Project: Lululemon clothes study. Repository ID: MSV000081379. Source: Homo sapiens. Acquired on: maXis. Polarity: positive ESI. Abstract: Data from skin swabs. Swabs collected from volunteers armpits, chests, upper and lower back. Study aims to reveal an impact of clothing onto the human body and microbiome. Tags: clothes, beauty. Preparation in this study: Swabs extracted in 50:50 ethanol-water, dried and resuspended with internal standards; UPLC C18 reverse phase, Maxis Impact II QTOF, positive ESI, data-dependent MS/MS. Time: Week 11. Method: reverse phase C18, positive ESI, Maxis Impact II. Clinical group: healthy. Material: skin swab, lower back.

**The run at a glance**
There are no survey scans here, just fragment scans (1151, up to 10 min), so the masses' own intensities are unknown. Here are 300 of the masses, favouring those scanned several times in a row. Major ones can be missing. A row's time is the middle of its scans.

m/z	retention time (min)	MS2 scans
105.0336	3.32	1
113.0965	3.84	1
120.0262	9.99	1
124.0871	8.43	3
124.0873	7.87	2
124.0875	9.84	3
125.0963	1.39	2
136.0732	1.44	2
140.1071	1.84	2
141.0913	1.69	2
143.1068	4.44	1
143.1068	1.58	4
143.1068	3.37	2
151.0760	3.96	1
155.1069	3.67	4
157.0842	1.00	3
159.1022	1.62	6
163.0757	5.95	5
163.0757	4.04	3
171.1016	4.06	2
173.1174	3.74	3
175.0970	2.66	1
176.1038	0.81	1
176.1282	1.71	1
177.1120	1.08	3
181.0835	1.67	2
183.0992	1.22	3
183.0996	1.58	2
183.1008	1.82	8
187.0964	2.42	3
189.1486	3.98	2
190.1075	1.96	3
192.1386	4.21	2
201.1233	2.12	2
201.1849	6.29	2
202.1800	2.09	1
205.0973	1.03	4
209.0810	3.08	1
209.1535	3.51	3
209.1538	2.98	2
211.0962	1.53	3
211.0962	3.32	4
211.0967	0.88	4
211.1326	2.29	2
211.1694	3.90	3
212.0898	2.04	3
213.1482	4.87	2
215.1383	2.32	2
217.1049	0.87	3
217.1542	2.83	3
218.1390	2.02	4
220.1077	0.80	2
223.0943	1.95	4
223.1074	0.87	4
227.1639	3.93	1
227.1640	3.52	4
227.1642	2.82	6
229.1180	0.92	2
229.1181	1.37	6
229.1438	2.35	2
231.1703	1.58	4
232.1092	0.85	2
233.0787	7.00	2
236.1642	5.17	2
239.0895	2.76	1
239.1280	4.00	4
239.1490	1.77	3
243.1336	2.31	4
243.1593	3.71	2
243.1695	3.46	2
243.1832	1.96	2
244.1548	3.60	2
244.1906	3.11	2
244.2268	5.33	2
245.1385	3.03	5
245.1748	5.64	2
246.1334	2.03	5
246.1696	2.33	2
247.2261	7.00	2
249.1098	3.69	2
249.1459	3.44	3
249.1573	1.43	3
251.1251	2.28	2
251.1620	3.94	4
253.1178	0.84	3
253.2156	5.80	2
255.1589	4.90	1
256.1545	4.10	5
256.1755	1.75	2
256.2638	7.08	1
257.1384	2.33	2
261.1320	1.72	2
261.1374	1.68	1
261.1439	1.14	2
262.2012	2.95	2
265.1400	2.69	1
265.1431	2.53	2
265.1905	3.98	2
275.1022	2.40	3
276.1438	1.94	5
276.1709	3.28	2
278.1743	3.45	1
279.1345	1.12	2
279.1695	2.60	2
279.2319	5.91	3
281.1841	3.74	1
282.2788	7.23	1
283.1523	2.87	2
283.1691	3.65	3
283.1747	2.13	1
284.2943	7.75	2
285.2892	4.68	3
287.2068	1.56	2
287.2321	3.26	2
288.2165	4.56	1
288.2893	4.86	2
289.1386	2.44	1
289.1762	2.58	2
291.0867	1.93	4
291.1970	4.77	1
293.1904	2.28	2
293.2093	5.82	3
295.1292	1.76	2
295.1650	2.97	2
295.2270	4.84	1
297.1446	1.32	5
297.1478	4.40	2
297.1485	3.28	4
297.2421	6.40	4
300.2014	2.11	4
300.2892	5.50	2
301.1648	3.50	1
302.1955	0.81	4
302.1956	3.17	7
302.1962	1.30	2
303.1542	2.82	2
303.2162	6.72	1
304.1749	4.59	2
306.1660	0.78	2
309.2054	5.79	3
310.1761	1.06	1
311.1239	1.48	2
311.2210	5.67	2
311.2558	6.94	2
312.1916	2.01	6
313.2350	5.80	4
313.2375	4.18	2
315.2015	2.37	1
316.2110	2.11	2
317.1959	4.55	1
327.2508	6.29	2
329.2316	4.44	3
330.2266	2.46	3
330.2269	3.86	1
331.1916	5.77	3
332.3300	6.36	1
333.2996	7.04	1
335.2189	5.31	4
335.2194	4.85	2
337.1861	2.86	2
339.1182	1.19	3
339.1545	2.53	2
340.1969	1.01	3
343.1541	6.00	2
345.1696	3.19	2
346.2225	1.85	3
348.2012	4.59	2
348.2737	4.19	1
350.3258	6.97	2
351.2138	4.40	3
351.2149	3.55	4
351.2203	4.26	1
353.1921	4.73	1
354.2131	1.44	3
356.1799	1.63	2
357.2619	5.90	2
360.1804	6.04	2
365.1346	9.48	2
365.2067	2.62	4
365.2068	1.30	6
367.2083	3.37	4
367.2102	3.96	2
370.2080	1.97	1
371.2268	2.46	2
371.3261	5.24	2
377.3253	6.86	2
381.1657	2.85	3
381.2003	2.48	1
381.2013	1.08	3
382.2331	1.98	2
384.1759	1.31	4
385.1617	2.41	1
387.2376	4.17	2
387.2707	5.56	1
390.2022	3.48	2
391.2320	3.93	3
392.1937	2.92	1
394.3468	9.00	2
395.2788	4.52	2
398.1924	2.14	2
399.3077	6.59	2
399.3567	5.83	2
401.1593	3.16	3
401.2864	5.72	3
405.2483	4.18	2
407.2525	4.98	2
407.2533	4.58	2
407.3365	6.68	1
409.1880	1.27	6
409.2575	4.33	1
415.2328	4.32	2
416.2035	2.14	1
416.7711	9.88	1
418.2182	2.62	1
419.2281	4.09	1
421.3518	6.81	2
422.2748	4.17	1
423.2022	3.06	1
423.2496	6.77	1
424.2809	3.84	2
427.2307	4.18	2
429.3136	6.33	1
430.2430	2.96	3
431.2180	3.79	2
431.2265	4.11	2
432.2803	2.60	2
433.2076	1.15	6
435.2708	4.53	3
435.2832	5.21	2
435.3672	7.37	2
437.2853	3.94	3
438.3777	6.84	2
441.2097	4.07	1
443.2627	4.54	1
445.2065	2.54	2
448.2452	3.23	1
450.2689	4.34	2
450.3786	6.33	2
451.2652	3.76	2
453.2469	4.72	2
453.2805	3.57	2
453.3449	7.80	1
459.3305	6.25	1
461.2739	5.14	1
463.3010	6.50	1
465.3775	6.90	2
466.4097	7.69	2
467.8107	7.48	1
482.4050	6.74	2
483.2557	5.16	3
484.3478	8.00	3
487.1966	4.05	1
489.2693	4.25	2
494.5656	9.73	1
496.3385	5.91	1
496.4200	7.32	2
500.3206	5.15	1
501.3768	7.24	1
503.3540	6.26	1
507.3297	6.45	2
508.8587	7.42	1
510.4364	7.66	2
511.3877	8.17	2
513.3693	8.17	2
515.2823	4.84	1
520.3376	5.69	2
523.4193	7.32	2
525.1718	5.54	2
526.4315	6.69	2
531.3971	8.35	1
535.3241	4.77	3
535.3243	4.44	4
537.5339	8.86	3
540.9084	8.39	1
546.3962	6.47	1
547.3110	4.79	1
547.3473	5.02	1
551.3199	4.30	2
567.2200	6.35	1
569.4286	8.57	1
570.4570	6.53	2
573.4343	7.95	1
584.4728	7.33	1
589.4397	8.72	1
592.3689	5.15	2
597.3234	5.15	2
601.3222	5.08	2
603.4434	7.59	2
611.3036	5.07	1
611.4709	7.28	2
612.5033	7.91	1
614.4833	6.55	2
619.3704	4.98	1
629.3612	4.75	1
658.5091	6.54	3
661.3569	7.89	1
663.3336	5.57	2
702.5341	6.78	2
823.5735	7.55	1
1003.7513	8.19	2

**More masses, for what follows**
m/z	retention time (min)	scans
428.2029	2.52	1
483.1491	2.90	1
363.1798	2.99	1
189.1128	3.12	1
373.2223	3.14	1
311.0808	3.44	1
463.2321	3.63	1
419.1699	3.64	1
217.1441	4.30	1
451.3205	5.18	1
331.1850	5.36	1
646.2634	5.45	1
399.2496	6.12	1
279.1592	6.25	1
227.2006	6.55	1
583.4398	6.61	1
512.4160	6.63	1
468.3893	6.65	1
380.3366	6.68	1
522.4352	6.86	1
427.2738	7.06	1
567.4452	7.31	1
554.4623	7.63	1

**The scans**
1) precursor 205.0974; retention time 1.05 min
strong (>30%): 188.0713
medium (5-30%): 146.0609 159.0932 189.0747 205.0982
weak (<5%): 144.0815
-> Putatively Tryptophan (C11H12N2O2, [M+H]+): OC(=O)C(N)Cc1c[nH]c2ccccc12 Ambiguous: O=C(O)CNCc1c[nH]c2ccccc12 fits too.
Annotated peaks:
- 144.0815 C10H10N+
- 146.0609 C9H8NO+
- 159.0932 C10H11N2+
- 188.0713 C11H10NO2+
- 205.0982 precursor

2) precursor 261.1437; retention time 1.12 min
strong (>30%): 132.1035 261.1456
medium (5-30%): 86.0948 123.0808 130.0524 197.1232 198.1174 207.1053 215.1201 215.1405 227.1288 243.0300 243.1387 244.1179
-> Tentatively gamma-Glutamylleucine, CC(C)CC(NC(=O)CCC(N)C(=O)O)C(=O)O or a related isomer (C11H20N2O5, [M+H]+).

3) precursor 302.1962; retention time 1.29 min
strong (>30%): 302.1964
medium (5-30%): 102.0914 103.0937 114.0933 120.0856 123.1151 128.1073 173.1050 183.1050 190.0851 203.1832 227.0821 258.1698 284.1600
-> [M+H]+ of C15H27NO5; best candidate, uncertain: CC1(C)CC(OC(=O)CCC(=O)O)CC(C)(C)N1CCO. This scan alone may not settle the call. (p = 0.60).
Annotated peaks:
- 102.0914 C5H12NO+
- 114.0933 C6H12NO+
- 123.1151 C9H15+
- 128.1073 C7H14NO+
- 258.1698 C13H24NO4+
- 302.1964 precursor
Possible structures for C15H27NO5 [M+H]+ (probability):
- CC1(C)CC(OC(=O)CCC(=O)O)CC(C)(C)N1CCO: 60%
- CC1(C)CC(O)CC(C)(C)N1CCOC(=O)CCC(=O)O: 4%
- CCON1C(C)(C)CC(OC(=O)CCC(=O)O)CC1(C)C: 3%
- CC(O)N1C(C)(C)CC(OC(=O)CCC(=O)O)CC1(C)C: 3%
- not listed: 30%

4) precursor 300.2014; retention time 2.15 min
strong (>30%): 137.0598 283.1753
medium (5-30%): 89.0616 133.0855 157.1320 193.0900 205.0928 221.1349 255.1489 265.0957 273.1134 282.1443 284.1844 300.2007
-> Likely Hexaethylene glycol, OCCOCCOCCOCCOCCOCCO (C12H26O7, [M+NH4]+). (p = 0.89). Class: Organooxygen compounds. This scan alone may not settle the call.
Annotated peaks:
- 89.0616 C4H9O2+ (*CCOCCO)
- 133.0855 C6H13O3+ (*CCOCCOCCO)
- 137.0598 C8H9O2+
- 283.1753 C12H27O7+
- 300.2007 precursor
Possible structures for C12H26O7 [M+NH4]+ (probability):
- Hexaethylene glycol, OCCOCCOCCOCCOCCOCCO: 89%
- not listed: 11%

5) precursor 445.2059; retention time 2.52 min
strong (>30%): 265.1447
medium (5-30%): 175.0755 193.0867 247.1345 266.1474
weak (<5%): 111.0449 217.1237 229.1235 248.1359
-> C21H32O10, [M+H]+: CC(C=CC1(O)C2(C)COC1(C)CC(OC1OC(CO)C(O)C(O)C1O)C2)=CC(=O)O or an isomer (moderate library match). Compound class: Prenol lipids.
Annotated peaks:
- 111.0449 C6H7O2+
- 193.0867 C11H13O3+
- 217.1237 C14H17O2+
- 229.1235 C15H17O2+
- 247.1345 C15H19O3+
- 265.1447 C15H21O4+

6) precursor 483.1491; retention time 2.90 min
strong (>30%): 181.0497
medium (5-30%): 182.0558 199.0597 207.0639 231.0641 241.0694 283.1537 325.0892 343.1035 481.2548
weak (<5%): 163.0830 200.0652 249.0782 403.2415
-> Tentatively 4-Hydroxy-2-methoxyphenol 1-O-(6-O-syringoyl)glucoside, COc1cc(O)ccc1OC1OC(COC(=O)c2cc(OC)c(O)c(OC)c2)C(O)C(O)C1O or a related isomer (C22H26O12, [M+H]+). (p = 0.50). Class: Tannins.
Annotated peaks:
- 181.0497 C9H9O4+
- 199.0597 C9H11O5+
- 207.0639 C11H11O4+
- 231.0641 C13H11O4+
- 241.0694 C11H13O6+
- 249.0782 C13H13O5+
- 283.1537 C15H23O5+
- 325.0892 C15H17O8+
- 343.1035 C15H19O9+
Possible structures for C22H26O12 [M+H]+ (probability):
- 4-Hydroxy-2-methoxyphenol 1-O-(6-O-syringoyl)glucoside, COc1cc(O)ccc1OC1OC(COC(=O)c2cc(OC)c(O)c(OC)c2)C(O)C(O)C1O: 19%
- COc1cc(OC2OC(COC(=O)c3cc(OC)c(O)c(OC)c3)C(O)C(O)C2O)ccc1O: 11%
- not listed: 70%

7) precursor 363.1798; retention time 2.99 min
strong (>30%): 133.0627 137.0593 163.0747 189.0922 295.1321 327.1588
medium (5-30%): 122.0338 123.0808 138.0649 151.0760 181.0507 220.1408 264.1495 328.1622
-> Tentatively Secoisolariciresinol, COc1cc(CC(CO)C(CO)Cc2ccc(O)c(OC)c2)ccc1O or a related isomer (C20H26O6, [M+H]+). (p = 0.52).
Annotated peaks:
- 123.0808 C8H11O+
- 137.0593 C8H9O2+
- 151.0760 C9H11O2+
- 163.0747 C10H11O2+
- 181.0507 C9H9O4+
- 189.0922 C12H13O2+
- 295.1321 C19H19O3+
- 327.1588 C20H23O4+
Possible structures for C20H26O6 [M+H]+ (probability):
- Secoisolariciresinol, COc1cc(CC(CO)C(CO)Cc2ccc(O)c(OC)c2)ccc1O: 24%
- Tetrahydrodehydrodiconiferyl alcohol, COc1cc(CC(CO)c2cc(CCCO)cc(OC)c2O)ccc1O: 7%
- COc1cc(CC(CO)C(CO)Cc2ccc(O)c(CO)c2)ccc1O: 6%
- not listed: 63%

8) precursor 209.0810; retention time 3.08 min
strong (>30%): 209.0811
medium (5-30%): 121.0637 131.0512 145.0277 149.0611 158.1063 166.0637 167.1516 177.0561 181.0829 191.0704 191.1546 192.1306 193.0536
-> [M+H]+ of C11H12O4; best candidate, uncertain: Sinapaldehyde, COc1cc(C=CC=O)cc(OC)c1O.

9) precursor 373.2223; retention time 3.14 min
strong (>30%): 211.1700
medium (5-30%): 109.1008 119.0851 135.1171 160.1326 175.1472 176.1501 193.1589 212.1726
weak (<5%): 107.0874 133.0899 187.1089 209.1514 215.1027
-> Tentatively CC1=C(CCC(C)OC2OC(CO)C(O)C(O)C2O)C(C)(C)CC(=O)C1 or a related isomer (C19H32O7, [M+H]+). (p = 0.53). Class: Fatty Acyls.
Annotated peaks:
- 109.1008 C8H13+
- 119.0851 C9H11+
- 135.1171 C10H15+
- 175.1472 C13H19+
- 193.1589 C13H21O+
- 211.1700 C13H23O2+

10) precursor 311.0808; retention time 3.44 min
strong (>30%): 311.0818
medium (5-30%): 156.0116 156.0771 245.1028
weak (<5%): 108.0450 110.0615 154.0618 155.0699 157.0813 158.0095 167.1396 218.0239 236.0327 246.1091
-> Tentative: Sulfadimethoxine (C12H14N4O4S, [M+H]+), N(c1cc(OC)nc(OC)n1)S(=O)(=O)c1ccc(N)cc1, or a close isomer. Ambiguous: Sulfadoxine (COc1ncnc(NS(=O)(=O)c2ccc(N)cc2)c1OC) fits too. (Benzenoids > Benzene and substituted derivatives).
Annotated peaks:
- 108.0450 C6H6NO+
- 110.0615 C6H8NO+
- 154.0618 C6H8N3O2+
- 155.0699 C8H11O3+
- 156.0116 C6H6NO2S+
- 156.0771 C6H10N3O2+
- 218.0239 C6H8N3O4S+
- 245.1028 C12H13N4O2+
- 311.0818 precursor

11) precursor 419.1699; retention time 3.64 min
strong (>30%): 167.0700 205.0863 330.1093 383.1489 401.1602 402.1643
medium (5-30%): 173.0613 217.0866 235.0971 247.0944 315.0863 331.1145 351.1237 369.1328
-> Likely syringaresinol, COc1cc(C2OCC3C(c4cc(OC)c(O)c(OC)c4)OCC23)cc(OC)c1O or a close isomer (C22H26O8, [M+H]+). (p = 0.76).
Annotated peaks:
- 167.0700 C9H11O3+
- 173.0613 C11H9O2+
- 205.0863 C12H13O3+
- 217.0866 C13H13O3+
- 235.0971 C13H15O4+
- 247.0944 C14H15O4+
- 315.0863 C17H15O6+
- 351.1237 C21H19O5+
- 369.1328 C21H21O6+
- 383.1489 C22H23O6+
- 401.1602 C22H25O7+
Possible structures for C22H26O8 [M+H]+ (probability):
- syringaresinol, COc1cc(C2OCC3C(c4cc(OC)c(O)c(OC)c4)OCC23)cc(OC)c1O: 32%
- not listed: 68%

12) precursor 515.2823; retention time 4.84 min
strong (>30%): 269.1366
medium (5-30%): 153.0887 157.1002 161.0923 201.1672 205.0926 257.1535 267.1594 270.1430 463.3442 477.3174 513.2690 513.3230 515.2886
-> [2M+Na]+ of C12H22O5; best candidate, uncertain: dibutyl (s)-malate, CCCCOC(=O)CC(O)C(=O)OCCCC. This ion alone may not settle the call. (p = 0.67).
Annotated peaks:
- 153.0887 C7H14NaO2+
- 161.0923 C9H14NaO+
- 515.2886 precursor

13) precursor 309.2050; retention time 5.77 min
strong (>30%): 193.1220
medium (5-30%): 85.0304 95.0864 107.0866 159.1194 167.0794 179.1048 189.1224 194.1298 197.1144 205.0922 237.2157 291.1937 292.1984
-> Tentatively the lipid FA 18:4;O2 (C18H28O4, [M+H]+). (p = 0.63).
Annotated peaks:
- 95.0864 C7H11+
- 107.0866 C8H11+
- 179.1048 C11H15O2+
- 193.1220 C12H17O2+
- 291.1937 C18H27O3+

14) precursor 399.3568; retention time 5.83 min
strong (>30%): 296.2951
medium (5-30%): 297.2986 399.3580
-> Likely pendecamaine, CCCCCCCCCCCCCCCC(=O)NCCC[N+](C)(C)CC(=O)[O-] or a close isomer (C23H46N2O3, [M+H]+). (p = 0.80).
Annotated peaks:
- 296.2951 C19H38NO+
- 399.3580 precursor

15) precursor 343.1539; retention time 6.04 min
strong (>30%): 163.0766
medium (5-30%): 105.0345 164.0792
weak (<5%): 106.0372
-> [M+H]+ of C20H22O5; best candidate, uncertain: Di(propylene glycol) dibenzoate, CC(COCC(C)OC(=O)c1ccccc1)OC(=O)c1ccccc1. (p = 0.61). Class: Benzene and substituted derivatives.
Annotated peaks:
- 105.0345 C7H5O+
- 163.0766 C10H11O2+
Possible structures for C20H22O5 [M+H]+ (probability):
- Di(propylene glycol) dibenzoate, CC(COCC(C)OC(=O)c1ccccc1)OC(=O)c1ccccc1: 61%
- 2-(2-benzoyloxypropoxy)propyl benzoate, CC(COC(=O)c1ccccc1)OCC(C)OC(=O)c1ccccc1: 11%
- 3-(3-benzoyloxypropoxy)propyl benzoate, O=C(OCCCOCCCOC(=O)c1ccccc1)c1ccccc1: 10%
- 2-(1-benzoyloxypropan-2-yloxy)propyl benzoate, CC(COC(=O)c1ccccc1)OC(C)COC(=O)c1ccccc1: 9%
- not listed: 9%

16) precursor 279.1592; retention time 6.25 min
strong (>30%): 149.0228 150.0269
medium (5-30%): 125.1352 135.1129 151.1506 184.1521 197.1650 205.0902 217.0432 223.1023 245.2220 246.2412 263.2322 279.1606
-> Tentatively Dibutyl phthalate, CCCCOC(=O)c1ccccc1C(=O)OCCCC or a related isomer (C16H22O4, [M+H]+). Some main peaks are unassigned, so the spectrum may be mixed.

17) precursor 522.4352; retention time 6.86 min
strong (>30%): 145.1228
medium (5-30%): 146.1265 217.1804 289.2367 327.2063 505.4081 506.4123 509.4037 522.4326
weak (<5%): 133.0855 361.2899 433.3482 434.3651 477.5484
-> [M+NH4]+ of C28H56O7; best candidate, uncertain: 1,6,11,16,21,26,31-heptaoxacyclopentatriacontane, C1CCOCCCCOCCCCOCCCCOCCCCOCCCCOCCCCOC1. (p = 0.59).
Annotated peaks:
- 145.1228 C8H17O2+
- 217.1804 C12H25O3+
- 289.2367 C16H33O4+
- 505.4081 C28H57O7+
- 522.4326 precursor
Possible structures for C28H56O7 [M+NH4]+ (probability):
- 1,6,11,16,21,26,31-heptaoxacyclopentatriacontane, C1CCOCCCCOCCCCOCCCCOCCCCOCCCCOCCCCOC1: 59%
- not listed: 41%

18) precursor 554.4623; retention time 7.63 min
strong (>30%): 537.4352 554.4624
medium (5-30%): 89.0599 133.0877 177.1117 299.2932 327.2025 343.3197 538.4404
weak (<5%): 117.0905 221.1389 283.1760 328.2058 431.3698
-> Tentatively CCCCCCCCCCCCCCCOCCOCCOCCOCCOCCOCCOCCO or a related isomer (C29H60O8, [M+NH4]+). (p = 0.64). Class: Organooxygen compounds.
Annotated peaks:
- 117.0905 C6H13O2+
- 283.1760 C12H27O7+
- 299.2932 C19H39O2+
- 327.2025 C14H31O8+
- 537.4352 C29H61O8+
- 554.4624 precursor

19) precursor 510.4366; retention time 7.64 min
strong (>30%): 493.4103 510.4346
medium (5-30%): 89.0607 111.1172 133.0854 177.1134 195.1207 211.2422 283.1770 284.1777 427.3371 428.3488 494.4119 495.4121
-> Tentatively CCCCCCCCCCCCCCCOCCOCCOCCOCCOCCOCCO or a related isomer (C27H56O7, [M+NH4]+). (p = 0.59). Class: Organooxygen compounds.
Annotated peaks:
- 111.1172 C8H15+
- 195.1207 C8H19O5+
- 211.2422 C15H31+
- 283.1770 C12H27O7+
- 493.4103 C27H57O7+
- 510.4346 precursor

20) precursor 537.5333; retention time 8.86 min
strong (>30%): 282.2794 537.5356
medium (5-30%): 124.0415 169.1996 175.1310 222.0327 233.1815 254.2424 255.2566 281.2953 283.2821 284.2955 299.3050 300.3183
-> Tentatively N-[2-(hexadecanoylamino)ethyl]hexadecanamide, CCCCCCCCCCCCCCCC(=O)NCCNC(=O)CCCCCCCCCCCCCCC or a related isomer (C34H68N2O2, [M+H]+). (p = 0.62).
Annotated peaks:
- 281.2953 C18H37N2+
- 282.2794 C18H36NO+
- 284.2955 C18H38NO+
- 299.3050 C18H39N2O+
- 537.5356 precursor

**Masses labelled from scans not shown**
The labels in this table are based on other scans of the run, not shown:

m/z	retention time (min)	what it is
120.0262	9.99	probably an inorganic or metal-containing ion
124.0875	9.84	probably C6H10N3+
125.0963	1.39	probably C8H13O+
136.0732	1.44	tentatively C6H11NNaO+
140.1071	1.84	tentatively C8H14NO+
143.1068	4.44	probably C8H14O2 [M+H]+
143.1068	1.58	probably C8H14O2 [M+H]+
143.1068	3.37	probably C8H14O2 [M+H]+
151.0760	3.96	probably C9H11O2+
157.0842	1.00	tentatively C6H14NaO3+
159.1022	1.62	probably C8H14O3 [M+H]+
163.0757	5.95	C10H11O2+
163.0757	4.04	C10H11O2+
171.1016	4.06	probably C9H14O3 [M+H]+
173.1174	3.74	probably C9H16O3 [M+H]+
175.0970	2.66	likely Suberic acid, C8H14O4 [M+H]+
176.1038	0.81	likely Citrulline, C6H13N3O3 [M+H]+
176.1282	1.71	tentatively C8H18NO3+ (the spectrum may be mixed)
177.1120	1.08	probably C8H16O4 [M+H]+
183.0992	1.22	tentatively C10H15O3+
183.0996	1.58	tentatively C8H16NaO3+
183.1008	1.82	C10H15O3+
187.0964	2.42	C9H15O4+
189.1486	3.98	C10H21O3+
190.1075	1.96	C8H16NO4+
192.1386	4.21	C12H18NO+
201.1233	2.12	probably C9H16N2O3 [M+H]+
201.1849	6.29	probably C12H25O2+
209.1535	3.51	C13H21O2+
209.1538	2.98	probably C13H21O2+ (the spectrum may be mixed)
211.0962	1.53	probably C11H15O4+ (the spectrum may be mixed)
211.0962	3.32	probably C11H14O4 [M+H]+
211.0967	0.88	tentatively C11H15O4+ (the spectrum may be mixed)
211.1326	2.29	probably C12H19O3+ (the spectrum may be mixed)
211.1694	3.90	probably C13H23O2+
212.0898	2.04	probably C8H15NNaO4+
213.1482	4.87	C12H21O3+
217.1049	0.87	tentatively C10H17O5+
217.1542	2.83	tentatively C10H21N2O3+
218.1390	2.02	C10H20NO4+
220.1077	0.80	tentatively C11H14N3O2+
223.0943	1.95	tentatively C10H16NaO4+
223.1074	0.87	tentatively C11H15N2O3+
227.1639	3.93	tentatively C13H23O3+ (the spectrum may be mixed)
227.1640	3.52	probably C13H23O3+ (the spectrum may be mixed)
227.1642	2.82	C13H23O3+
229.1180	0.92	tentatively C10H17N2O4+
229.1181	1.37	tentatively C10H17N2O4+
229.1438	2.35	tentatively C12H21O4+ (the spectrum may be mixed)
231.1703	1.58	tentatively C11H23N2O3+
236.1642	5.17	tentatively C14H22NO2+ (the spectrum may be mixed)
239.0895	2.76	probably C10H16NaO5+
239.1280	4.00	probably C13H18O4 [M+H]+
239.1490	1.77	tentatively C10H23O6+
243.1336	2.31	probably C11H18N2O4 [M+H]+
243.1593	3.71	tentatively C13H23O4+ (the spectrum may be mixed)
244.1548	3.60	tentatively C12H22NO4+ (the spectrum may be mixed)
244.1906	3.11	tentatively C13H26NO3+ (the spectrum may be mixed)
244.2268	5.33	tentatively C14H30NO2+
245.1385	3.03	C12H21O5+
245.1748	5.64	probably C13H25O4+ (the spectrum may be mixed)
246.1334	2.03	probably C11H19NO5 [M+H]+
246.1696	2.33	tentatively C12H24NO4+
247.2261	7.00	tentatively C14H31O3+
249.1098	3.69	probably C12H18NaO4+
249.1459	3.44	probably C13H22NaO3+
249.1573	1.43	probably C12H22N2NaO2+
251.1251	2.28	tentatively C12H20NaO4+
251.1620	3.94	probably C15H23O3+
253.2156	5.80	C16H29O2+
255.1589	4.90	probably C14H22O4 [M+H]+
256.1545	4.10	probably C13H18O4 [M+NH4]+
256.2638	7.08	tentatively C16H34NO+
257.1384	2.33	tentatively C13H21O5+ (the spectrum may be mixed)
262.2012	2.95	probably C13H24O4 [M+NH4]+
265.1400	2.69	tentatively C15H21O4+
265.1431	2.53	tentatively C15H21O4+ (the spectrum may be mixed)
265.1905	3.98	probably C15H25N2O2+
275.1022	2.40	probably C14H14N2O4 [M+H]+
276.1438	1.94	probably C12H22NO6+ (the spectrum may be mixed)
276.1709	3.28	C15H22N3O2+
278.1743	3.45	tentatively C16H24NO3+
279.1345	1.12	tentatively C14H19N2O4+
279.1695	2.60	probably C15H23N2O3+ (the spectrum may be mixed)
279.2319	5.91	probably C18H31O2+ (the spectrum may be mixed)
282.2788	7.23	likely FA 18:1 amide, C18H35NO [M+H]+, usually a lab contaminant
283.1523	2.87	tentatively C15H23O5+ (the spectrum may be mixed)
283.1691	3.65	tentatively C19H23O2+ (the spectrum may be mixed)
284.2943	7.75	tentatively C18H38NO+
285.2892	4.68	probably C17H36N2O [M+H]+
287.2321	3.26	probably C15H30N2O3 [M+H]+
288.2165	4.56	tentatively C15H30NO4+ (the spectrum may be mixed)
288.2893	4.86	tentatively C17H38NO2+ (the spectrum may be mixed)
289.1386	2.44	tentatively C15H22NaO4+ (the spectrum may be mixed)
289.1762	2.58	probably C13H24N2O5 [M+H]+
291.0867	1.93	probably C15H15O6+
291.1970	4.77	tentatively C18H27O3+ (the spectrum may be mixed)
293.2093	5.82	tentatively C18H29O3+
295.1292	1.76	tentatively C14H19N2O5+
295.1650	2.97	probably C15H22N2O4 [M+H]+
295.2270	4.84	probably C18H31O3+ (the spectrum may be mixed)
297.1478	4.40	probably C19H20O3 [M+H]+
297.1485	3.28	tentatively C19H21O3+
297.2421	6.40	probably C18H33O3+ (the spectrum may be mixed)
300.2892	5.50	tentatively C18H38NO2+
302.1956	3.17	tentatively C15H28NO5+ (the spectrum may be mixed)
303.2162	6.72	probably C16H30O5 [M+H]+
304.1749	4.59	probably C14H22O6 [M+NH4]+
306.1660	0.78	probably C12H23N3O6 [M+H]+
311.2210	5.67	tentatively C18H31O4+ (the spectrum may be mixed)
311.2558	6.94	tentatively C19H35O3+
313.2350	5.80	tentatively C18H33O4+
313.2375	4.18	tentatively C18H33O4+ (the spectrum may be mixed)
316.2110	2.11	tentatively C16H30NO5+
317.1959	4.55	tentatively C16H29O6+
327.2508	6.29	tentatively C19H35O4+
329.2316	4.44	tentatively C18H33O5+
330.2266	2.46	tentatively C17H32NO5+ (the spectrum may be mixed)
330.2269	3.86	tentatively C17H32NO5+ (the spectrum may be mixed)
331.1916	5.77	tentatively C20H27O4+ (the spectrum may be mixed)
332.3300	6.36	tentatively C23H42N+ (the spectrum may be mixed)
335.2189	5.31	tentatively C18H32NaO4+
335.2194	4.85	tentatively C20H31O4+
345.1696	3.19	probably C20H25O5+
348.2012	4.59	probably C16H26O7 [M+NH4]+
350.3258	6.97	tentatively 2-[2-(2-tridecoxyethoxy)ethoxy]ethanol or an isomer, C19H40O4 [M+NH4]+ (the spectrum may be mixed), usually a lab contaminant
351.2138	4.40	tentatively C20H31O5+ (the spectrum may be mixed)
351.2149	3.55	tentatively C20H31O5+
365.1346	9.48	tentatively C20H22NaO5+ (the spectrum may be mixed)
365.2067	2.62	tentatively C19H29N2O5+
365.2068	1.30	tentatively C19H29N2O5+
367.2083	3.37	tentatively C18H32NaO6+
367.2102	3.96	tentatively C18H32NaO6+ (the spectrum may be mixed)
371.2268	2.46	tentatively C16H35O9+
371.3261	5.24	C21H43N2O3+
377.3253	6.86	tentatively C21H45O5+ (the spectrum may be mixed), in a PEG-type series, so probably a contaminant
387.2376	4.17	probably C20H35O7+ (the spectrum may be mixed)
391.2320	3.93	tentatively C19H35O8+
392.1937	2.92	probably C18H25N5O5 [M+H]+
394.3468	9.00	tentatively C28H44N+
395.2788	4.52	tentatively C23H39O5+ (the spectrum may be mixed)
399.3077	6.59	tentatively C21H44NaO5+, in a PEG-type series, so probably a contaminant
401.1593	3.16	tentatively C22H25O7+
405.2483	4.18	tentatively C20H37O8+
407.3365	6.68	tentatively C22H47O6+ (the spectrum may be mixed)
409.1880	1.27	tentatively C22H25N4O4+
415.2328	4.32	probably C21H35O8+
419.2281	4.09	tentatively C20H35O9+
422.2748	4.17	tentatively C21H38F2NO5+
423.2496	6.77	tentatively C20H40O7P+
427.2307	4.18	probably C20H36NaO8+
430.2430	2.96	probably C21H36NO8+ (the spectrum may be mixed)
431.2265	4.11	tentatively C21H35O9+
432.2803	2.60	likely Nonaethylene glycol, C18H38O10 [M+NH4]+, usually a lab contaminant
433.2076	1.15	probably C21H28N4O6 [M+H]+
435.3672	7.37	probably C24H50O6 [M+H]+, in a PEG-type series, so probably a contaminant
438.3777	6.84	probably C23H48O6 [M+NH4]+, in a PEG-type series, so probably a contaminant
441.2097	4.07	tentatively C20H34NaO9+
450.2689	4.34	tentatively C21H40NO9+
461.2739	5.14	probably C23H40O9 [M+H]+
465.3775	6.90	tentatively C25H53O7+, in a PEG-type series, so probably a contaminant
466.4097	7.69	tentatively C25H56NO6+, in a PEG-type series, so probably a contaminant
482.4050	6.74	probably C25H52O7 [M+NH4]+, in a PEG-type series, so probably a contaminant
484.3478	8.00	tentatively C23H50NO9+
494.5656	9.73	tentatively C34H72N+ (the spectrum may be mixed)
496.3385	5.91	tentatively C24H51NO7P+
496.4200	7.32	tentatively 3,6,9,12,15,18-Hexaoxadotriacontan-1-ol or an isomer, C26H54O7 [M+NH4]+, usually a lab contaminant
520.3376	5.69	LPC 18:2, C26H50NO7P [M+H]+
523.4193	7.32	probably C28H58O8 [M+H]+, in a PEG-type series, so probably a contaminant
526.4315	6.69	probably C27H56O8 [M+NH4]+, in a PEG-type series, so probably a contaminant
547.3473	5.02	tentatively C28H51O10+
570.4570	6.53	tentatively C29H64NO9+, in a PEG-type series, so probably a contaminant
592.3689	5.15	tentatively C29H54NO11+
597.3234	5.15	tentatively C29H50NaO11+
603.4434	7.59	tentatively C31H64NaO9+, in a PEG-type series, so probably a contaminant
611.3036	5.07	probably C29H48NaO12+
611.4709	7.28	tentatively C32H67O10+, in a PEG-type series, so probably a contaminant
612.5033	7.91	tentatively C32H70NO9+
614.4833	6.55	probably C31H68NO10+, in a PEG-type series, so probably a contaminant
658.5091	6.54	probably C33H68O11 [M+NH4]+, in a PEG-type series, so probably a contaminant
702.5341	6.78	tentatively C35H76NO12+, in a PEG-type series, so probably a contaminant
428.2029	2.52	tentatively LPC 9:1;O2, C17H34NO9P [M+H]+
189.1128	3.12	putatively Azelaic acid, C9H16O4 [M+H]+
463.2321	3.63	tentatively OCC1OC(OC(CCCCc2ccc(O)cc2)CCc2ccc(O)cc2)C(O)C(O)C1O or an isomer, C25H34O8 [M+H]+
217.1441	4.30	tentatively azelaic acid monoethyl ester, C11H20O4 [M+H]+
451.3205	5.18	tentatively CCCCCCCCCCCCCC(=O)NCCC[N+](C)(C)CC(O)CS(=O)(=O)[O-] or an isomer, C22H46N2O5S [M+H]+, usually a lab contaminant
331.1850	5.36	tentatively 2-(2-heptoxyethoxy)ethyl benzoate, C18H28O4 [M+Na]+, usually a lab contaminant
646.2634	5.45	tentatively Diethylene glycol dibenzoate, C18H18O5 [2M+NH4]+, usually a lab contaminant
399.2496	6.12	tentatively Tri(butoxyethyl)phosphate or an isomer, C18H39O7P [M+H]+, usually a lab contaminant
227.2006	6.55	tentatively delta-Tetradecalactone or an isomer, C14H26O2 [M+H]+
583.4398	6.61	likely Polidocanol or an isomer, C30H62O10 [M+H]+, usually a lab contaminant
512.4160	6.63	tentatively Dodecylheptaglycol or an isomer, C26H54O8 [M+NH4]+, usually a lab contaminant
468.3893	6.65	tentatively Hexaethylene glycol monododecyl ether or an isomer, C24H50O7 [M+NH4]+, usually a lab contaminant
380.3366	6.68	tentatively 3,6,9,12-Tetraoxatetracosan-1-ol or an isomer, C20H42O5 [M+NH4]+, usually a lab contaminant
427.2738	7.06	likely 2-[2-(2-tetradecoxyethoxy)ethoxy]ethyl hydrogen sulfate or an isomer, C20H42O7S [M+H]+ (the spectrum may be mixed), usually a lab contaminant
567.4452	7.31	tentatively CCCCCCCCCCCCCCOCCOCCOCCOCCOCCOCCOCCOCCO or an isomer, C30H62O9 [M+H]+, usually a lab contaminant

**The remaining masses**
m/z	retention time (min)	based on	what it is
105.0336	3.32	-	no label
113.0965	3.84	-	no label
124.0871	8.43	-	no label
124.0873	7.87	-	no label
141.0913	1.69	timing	probably [M+H-H2O]+ of the molecule that gives 159.1022 (C8H14O3)
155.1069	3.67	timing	probably [M+H-H2O]+ of the molecule that gives 173.1174 (C9H16O3)
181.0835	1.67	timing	probably [M+Na]+ of the molecule that gives 159.1022 (C8H14O3)
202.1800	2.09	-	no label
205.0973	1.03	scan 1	putatively Tryptophan or an isomer, C11H12N2O2 [M+H]+
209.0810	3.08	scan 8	tentatively Sinapaldehyde, C11H12O4 [M+H]+
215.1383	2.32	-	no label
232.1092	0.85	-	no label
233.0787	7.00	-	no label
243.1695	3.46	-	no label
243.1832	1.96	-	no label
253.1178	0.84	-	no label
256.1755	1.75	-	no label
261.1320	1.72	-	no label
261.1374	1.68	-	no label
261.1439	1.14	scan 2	tentatively gamma-Glutamylleucine or an isomer, C11H20N2O5 [M+H]+
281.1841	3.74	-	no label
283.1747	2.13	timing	probably [M+H]+ of the molecule that gives 300.2014 (likely Hexaethylene glycol), usually a lab contaminant
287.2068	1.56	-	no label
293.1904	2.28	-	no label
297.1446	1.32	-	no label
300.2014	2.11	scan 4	likely Hexaethylene glycol, C12H26O7 [M+NH4]+, usually a lab contaminant
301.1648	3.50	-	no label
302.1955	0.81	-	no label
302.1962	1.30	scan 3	tentatively CC1(C)CC(OC(=O)CCC(=O)O)CC(C)(C)N1CCO, C15H27NO5 [M+H]+, usually a lab contaminant
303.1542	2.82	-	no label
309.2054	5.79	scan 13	tentatively FA 18:4;O2, C18H28O4 [M+H]+
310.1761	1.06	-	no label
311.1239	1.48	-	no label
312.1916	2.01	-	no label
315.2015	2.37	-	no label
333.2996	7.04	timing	probably [M+H]+ of the molecule that gives 350.3258 (tentatively 2-[2-(2-tridecoxyethoxy)ethoxy]ethanol or an isomer), usually a lab contaminant
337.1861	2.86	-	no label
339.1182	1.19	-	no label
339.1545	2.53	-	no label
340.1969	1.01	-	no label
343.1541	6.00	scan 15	tentatively Di(propylene glycol) dibenzoate, C20H22O5 [M+H]+, usually a lab contaminant
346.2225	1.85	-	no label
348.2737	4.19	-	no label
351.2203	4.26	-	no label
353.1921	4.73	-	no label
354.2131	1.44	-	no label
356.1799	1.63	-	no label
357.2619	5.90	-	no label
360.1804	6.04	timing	probably [M+NH4]+ of the molecule that gives 343.1541 (tentatively Di(propylene glycol) dibenzoate), usually a lab contaminant
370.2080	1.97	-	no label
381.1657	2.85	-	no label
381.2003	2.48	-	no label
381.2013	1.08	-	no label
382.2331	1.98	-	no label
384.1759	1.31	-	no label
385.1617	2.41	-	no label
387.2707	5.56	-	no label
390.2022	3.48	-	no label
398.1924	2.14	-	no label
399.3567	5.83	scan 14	likely pendecamaine or an isomer, C23H46N2O3 [M+H]+, usually a lab contaminant
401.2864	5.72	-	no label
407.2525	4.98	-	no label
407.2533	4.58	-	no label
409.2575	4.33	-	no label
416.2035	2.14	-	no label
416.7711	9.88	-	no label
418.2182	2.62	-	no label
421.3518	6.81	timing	probably [M+H]+ of the molecule that gives 438.3777 (C23H48O6), in a PEG-type series, so probably a contaminant
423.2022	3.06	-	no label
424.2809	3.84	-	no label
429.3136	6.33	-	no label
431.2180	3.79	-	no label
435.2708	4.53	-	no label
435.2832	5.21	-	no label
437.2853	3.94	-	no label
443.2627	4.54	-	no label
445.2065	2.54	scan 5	tentatively CC(C=CC1(O)C2(C)COC1(C)CC(OC1OC(CO)C(O)C(O)C1O)C2)=CC(=O)O or an isomer, C21H32O10 [M+H]+
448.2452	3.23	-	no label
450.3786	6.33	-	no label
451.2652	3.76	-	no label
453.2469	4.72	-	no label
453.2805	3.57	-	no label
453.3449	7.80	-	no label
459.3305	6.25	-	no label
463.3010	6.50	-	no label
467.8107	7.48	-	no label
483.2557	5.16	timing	probably [M+Na]+ of the molecule that gives 461.2739 (C23H40O9)
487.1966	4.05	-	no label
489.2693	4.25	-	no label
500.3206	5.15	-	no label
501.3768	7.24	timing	probably [M+Na]+ of the molecule that gives 496.4200 (tentatively 3,6,9,12,15,18-Hexaoxadotriacontan-1-ol or an isomer), usually a lab contaminant
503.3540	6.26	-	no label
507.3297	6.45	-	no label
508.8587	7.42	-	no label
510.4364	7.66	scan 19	tentatively CCCCCCCCCCCCCCCOCCOCCOCCOCCOCCOCCO or an isomer, C27H56O7 [M+NH4]+, usually a lab contaminant
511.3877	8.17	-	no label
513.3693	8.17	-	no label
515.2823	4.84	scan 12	tentatively dibutyl (s)-malate, C12H22O5 [2M+Na]+, usually a lab contaminant
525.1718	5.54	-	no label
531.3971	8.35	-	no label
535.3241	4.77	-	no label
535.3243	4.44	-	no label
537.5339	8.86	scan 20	tentatively N-[2-(hexadecanoylamino)ethyl]hexadecanamide or an isomer, C34H68N2O2 [M+H]+, usually a lab contaminant
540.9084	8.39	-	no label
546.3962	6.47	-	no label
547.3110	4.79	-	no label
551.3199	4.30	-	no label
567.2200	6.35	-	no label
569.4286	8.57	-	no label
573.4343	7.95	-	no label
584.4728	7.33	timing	probably [M+NH4]+ of the molecule that gives 567.4452 (tentatively CCCCCCCCCCCCCCOCCOCCOCCOCCOCCOCCOCCOCCO or an isomer), usually a lab contaminant
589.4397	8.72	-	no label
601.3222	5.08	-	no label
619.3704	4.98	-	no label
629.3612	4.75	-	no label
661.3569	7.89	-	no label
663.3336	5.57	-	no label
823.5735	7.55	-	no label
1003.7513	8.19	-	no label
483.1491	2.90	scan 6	tentatively 4-Hydroxy-2-methoxyphenol 1-O-(6-O-syringoyl)glucoside or an isomer, C22H26O12 [M+H]+
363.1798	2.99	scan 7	tentatively Secoisolariciresinol or an isomer, C20H26O6 [M+H]+
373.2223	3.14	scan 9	tentatively CC1=C(CCC(C)OC2OC(CO)C(O)C(O)C2O)C(C)(C)CC(=O)C1 or an isomer, C19H32O7 [M+H]+
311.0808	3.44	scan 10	tentatively Sulfadimethoxine or an isomer, C12H14N4O4S [M+H]+, often an added standard
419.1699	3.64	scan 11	likely syringaresinol or an isomer, C22H26O8 [M+H]+
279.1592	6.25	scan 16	tentatively Dibutyl phthalate or an isomer, C16H22O4 [M+H]+ (the spectrum may be mixed), usually a lab contaminant
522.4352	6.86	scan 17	tentatively 1,6,11,16,21,26,31-heptaoxacyclopentatriacontane, C28H56O7 [M+NH4]+, usually a lab contaminant
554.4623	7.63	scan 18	tentatively CCCCCCCCCCCCCCCOCCOCCOCCOCCOCCOCCOCCO or an isomer, C29H60O8 [M+NH4]+, usually a lab contaminant

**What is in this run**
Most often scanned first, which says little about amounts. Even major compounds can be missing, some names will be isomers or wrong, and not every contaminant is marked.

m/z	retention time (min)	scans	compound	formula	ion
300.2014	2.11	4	likely Hexaethylene glycol, usually a lab contaminant	C12H26O7	[M+NH4]+
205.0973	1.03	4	putatively Tryptophan or an isomer	C11H12N2O2	[M+H]+
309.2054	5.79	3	tentatively FA 18:4;O2	C18H28O4	[M+H]+
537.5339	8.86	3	tentatively N-[2-(hexadecanoylamino)ethyl]hexadecanamide or an isomer, usually a lab contaminant	C34H68N2O2	[M+H]+
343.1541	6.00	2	tentatively Di(propylene glycol) dibenzoate, usually a lab contaminant	C20H22O5	[M+H]+
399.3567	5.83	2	likely pendecamaine or an isomer, usually a lab contaminant	C23H46N2O3	[M+H]+
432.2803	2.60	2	likely Nonaethylene glycol, usually a lab contaminant	C18H38O10	[M+NH4]+
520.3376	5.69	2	LPC 18:2	C26H50NO7P	[M+H]+
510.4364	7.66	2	tentatively CCCCCCCCCCCCCCCOCCOCCOCCOCCOCCOCCO or an isomer, usually a lab contaminant	C27H56O7	[M+NH4]+
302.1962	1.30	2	tentatively CC1(C)CC(OC(=O)CCC(=O)O)CC(C)(C)N1CCO, usually a lab contaminant	C15H27NO5	[M+H]+
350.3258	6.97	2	tentatively 2-[2-(2-tridecoxyethoxy)ethoxy]ethanol or an isomer (the spectrum may be mixed), usually a lab contaminant	C19H40O4	[M+NH4]+
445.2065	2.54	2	tentatively CC(C=CC1(O)C2(C)COC1(C)CC(OC1OC(CO)C(O)C(O)C1O)C2)=CC(=O)O or an isomer	C21H32O10	[M+H]+
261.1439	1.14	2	tentatively gamma-Glutamylleucine or an isomer	C11H20N2O5	[M+H]+
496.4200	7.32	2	tentatively 3,6,9,12,15,18-Hexaoxadotriacontan-1-ol or an isomer, usually a lab contaminant	C26H54O7	[M+NH4]+
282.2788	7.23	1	likely FA 18:1 amide, usually a lab contaminant	C18H35NO	[M+H]+
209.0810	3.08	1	tentatively Sinapaldehyde	C11H12O4	[M+H]+
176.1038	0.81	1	likely Citrulline	C6H13N3O3	[M+H]+
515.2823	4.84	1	tentatively dibutyl (s)-malate, usually a lab contaminant	C12H22O5	[2M+Na]+
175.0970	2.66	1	likely Suberic acid	C8H14O4	[M+H]+
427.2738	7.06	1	likely 2-[2-(2-tetradecoxyethoxy)ethoxy]ethyl hydrogen sulfate or an isomer (the spectrum may be mixed), usually a lab contaminant	C20H42O7S	[M+H]+
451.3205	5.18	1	tentatively CCCCCCCCCCCCCC(=O)NCCC[N+](C)(C)CC(O)CS(=O)(=O)[O-] or an isomer, usually a lab contaminant	C22H46N2O5S	[M+H]+
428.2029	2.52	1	tentatively LPC 9:1;O2	C17H34NO9P	[M+H]+
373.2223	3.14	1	tentatively CC1=C(CCC(C)OC2OC(CO)C(O)C(O)C2O)C(C)(C)CC(=O)C1 or an isomer	C19H32O7	[M+H]+
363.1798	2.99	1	tentatively Secoisolariciresinol or an isomer	C20H26O6	[M+H]+
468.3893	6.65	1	tentatively Hexaethylene glycol monododecyl ether or an isomer, usually a lab contaminant	C24H50O7	[M+NH4]+
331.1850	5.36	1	tentatively 2-(2-heptoxyethoxy)ethyl benzoate, usually a lab contaminant	C18H28O4	[M+Na]+
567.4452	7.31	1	tentatively CCCCCCCCCCCCCCOCCOCCOCCOCCOCCOCCOCCOCCO or an isomer, usually a lab contaminant	C30H62O9	[M+H]+
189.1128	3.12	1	putatively Azelaic acid	C9H16O4	[M+H]+
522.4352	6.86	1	tentatively 1,6,11,16,21,26,31-heptaoxacyclopentatriacontane, usually a lab contaminant	C28H56O7	[M+NH4]+
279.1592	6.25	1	tentatively Dibutyl phthalate or an isomer (the spectrum may be mixed), usually a lab contaminant	C16H22O4	[M+H]+
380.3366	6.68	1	tentatively 3,6,9,12-Tetraoxatetracosan-1-ol or an isomer, usually a lab contaminant	C20H42O5	[M+NH4]+
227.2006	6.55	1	tentatively delta-Tetradecalactone or an isomer	C14H26O2	[M+H]+
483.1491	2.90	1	tentatively 4-Hydroxy-2-methoxyphenol 1-O-(6-O-syringoyl)glucoside or an isomer	C22H26O12	[M+H]+
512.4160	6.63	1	tentatively Dodecylheptaglycol or an isomer, usually a lab contaminant	C26H54O8	[M+NH4]+
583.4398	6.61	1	likely Polidocanol or an isomer, usually a lab contaminant	C30H62O10	[M+H]+
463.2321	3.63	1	tentatively OCC1OC(OC(CCCCc2ccc(O)cc2)CCc2ccc(O)cc2)C(O)C(O)C1O or an isomer	C25H34O8	[M+H]+
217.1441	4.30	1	tentatively azelaic acid monoethyl ester	C11H20O4	[M+H]+
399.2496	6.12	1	tentatively Tri(butoxyethyl)phosphate or an isomer, usually a lab contaminant	C18H39O7P	[M+H]+
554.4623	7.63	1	tentatively CCCCCCCCCCCCCCCOCCOCCOCCOCCOCCOCCOCCO or an isomer, usually a lab contaminant	C29H60O8	[M+NH4]+
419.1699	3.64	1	likely syringaresinol or an isomer	C22H26O8	[M+H]+
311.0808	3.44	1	tentatively Sulfadimethoxine or an isomer, often an added standard	C12H14N4O4S	[M+H]+
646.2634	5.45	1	tentatively Diethylene glycol dibenzoate, usually a lab contaminant	C18H18O5	[2M+NH4]+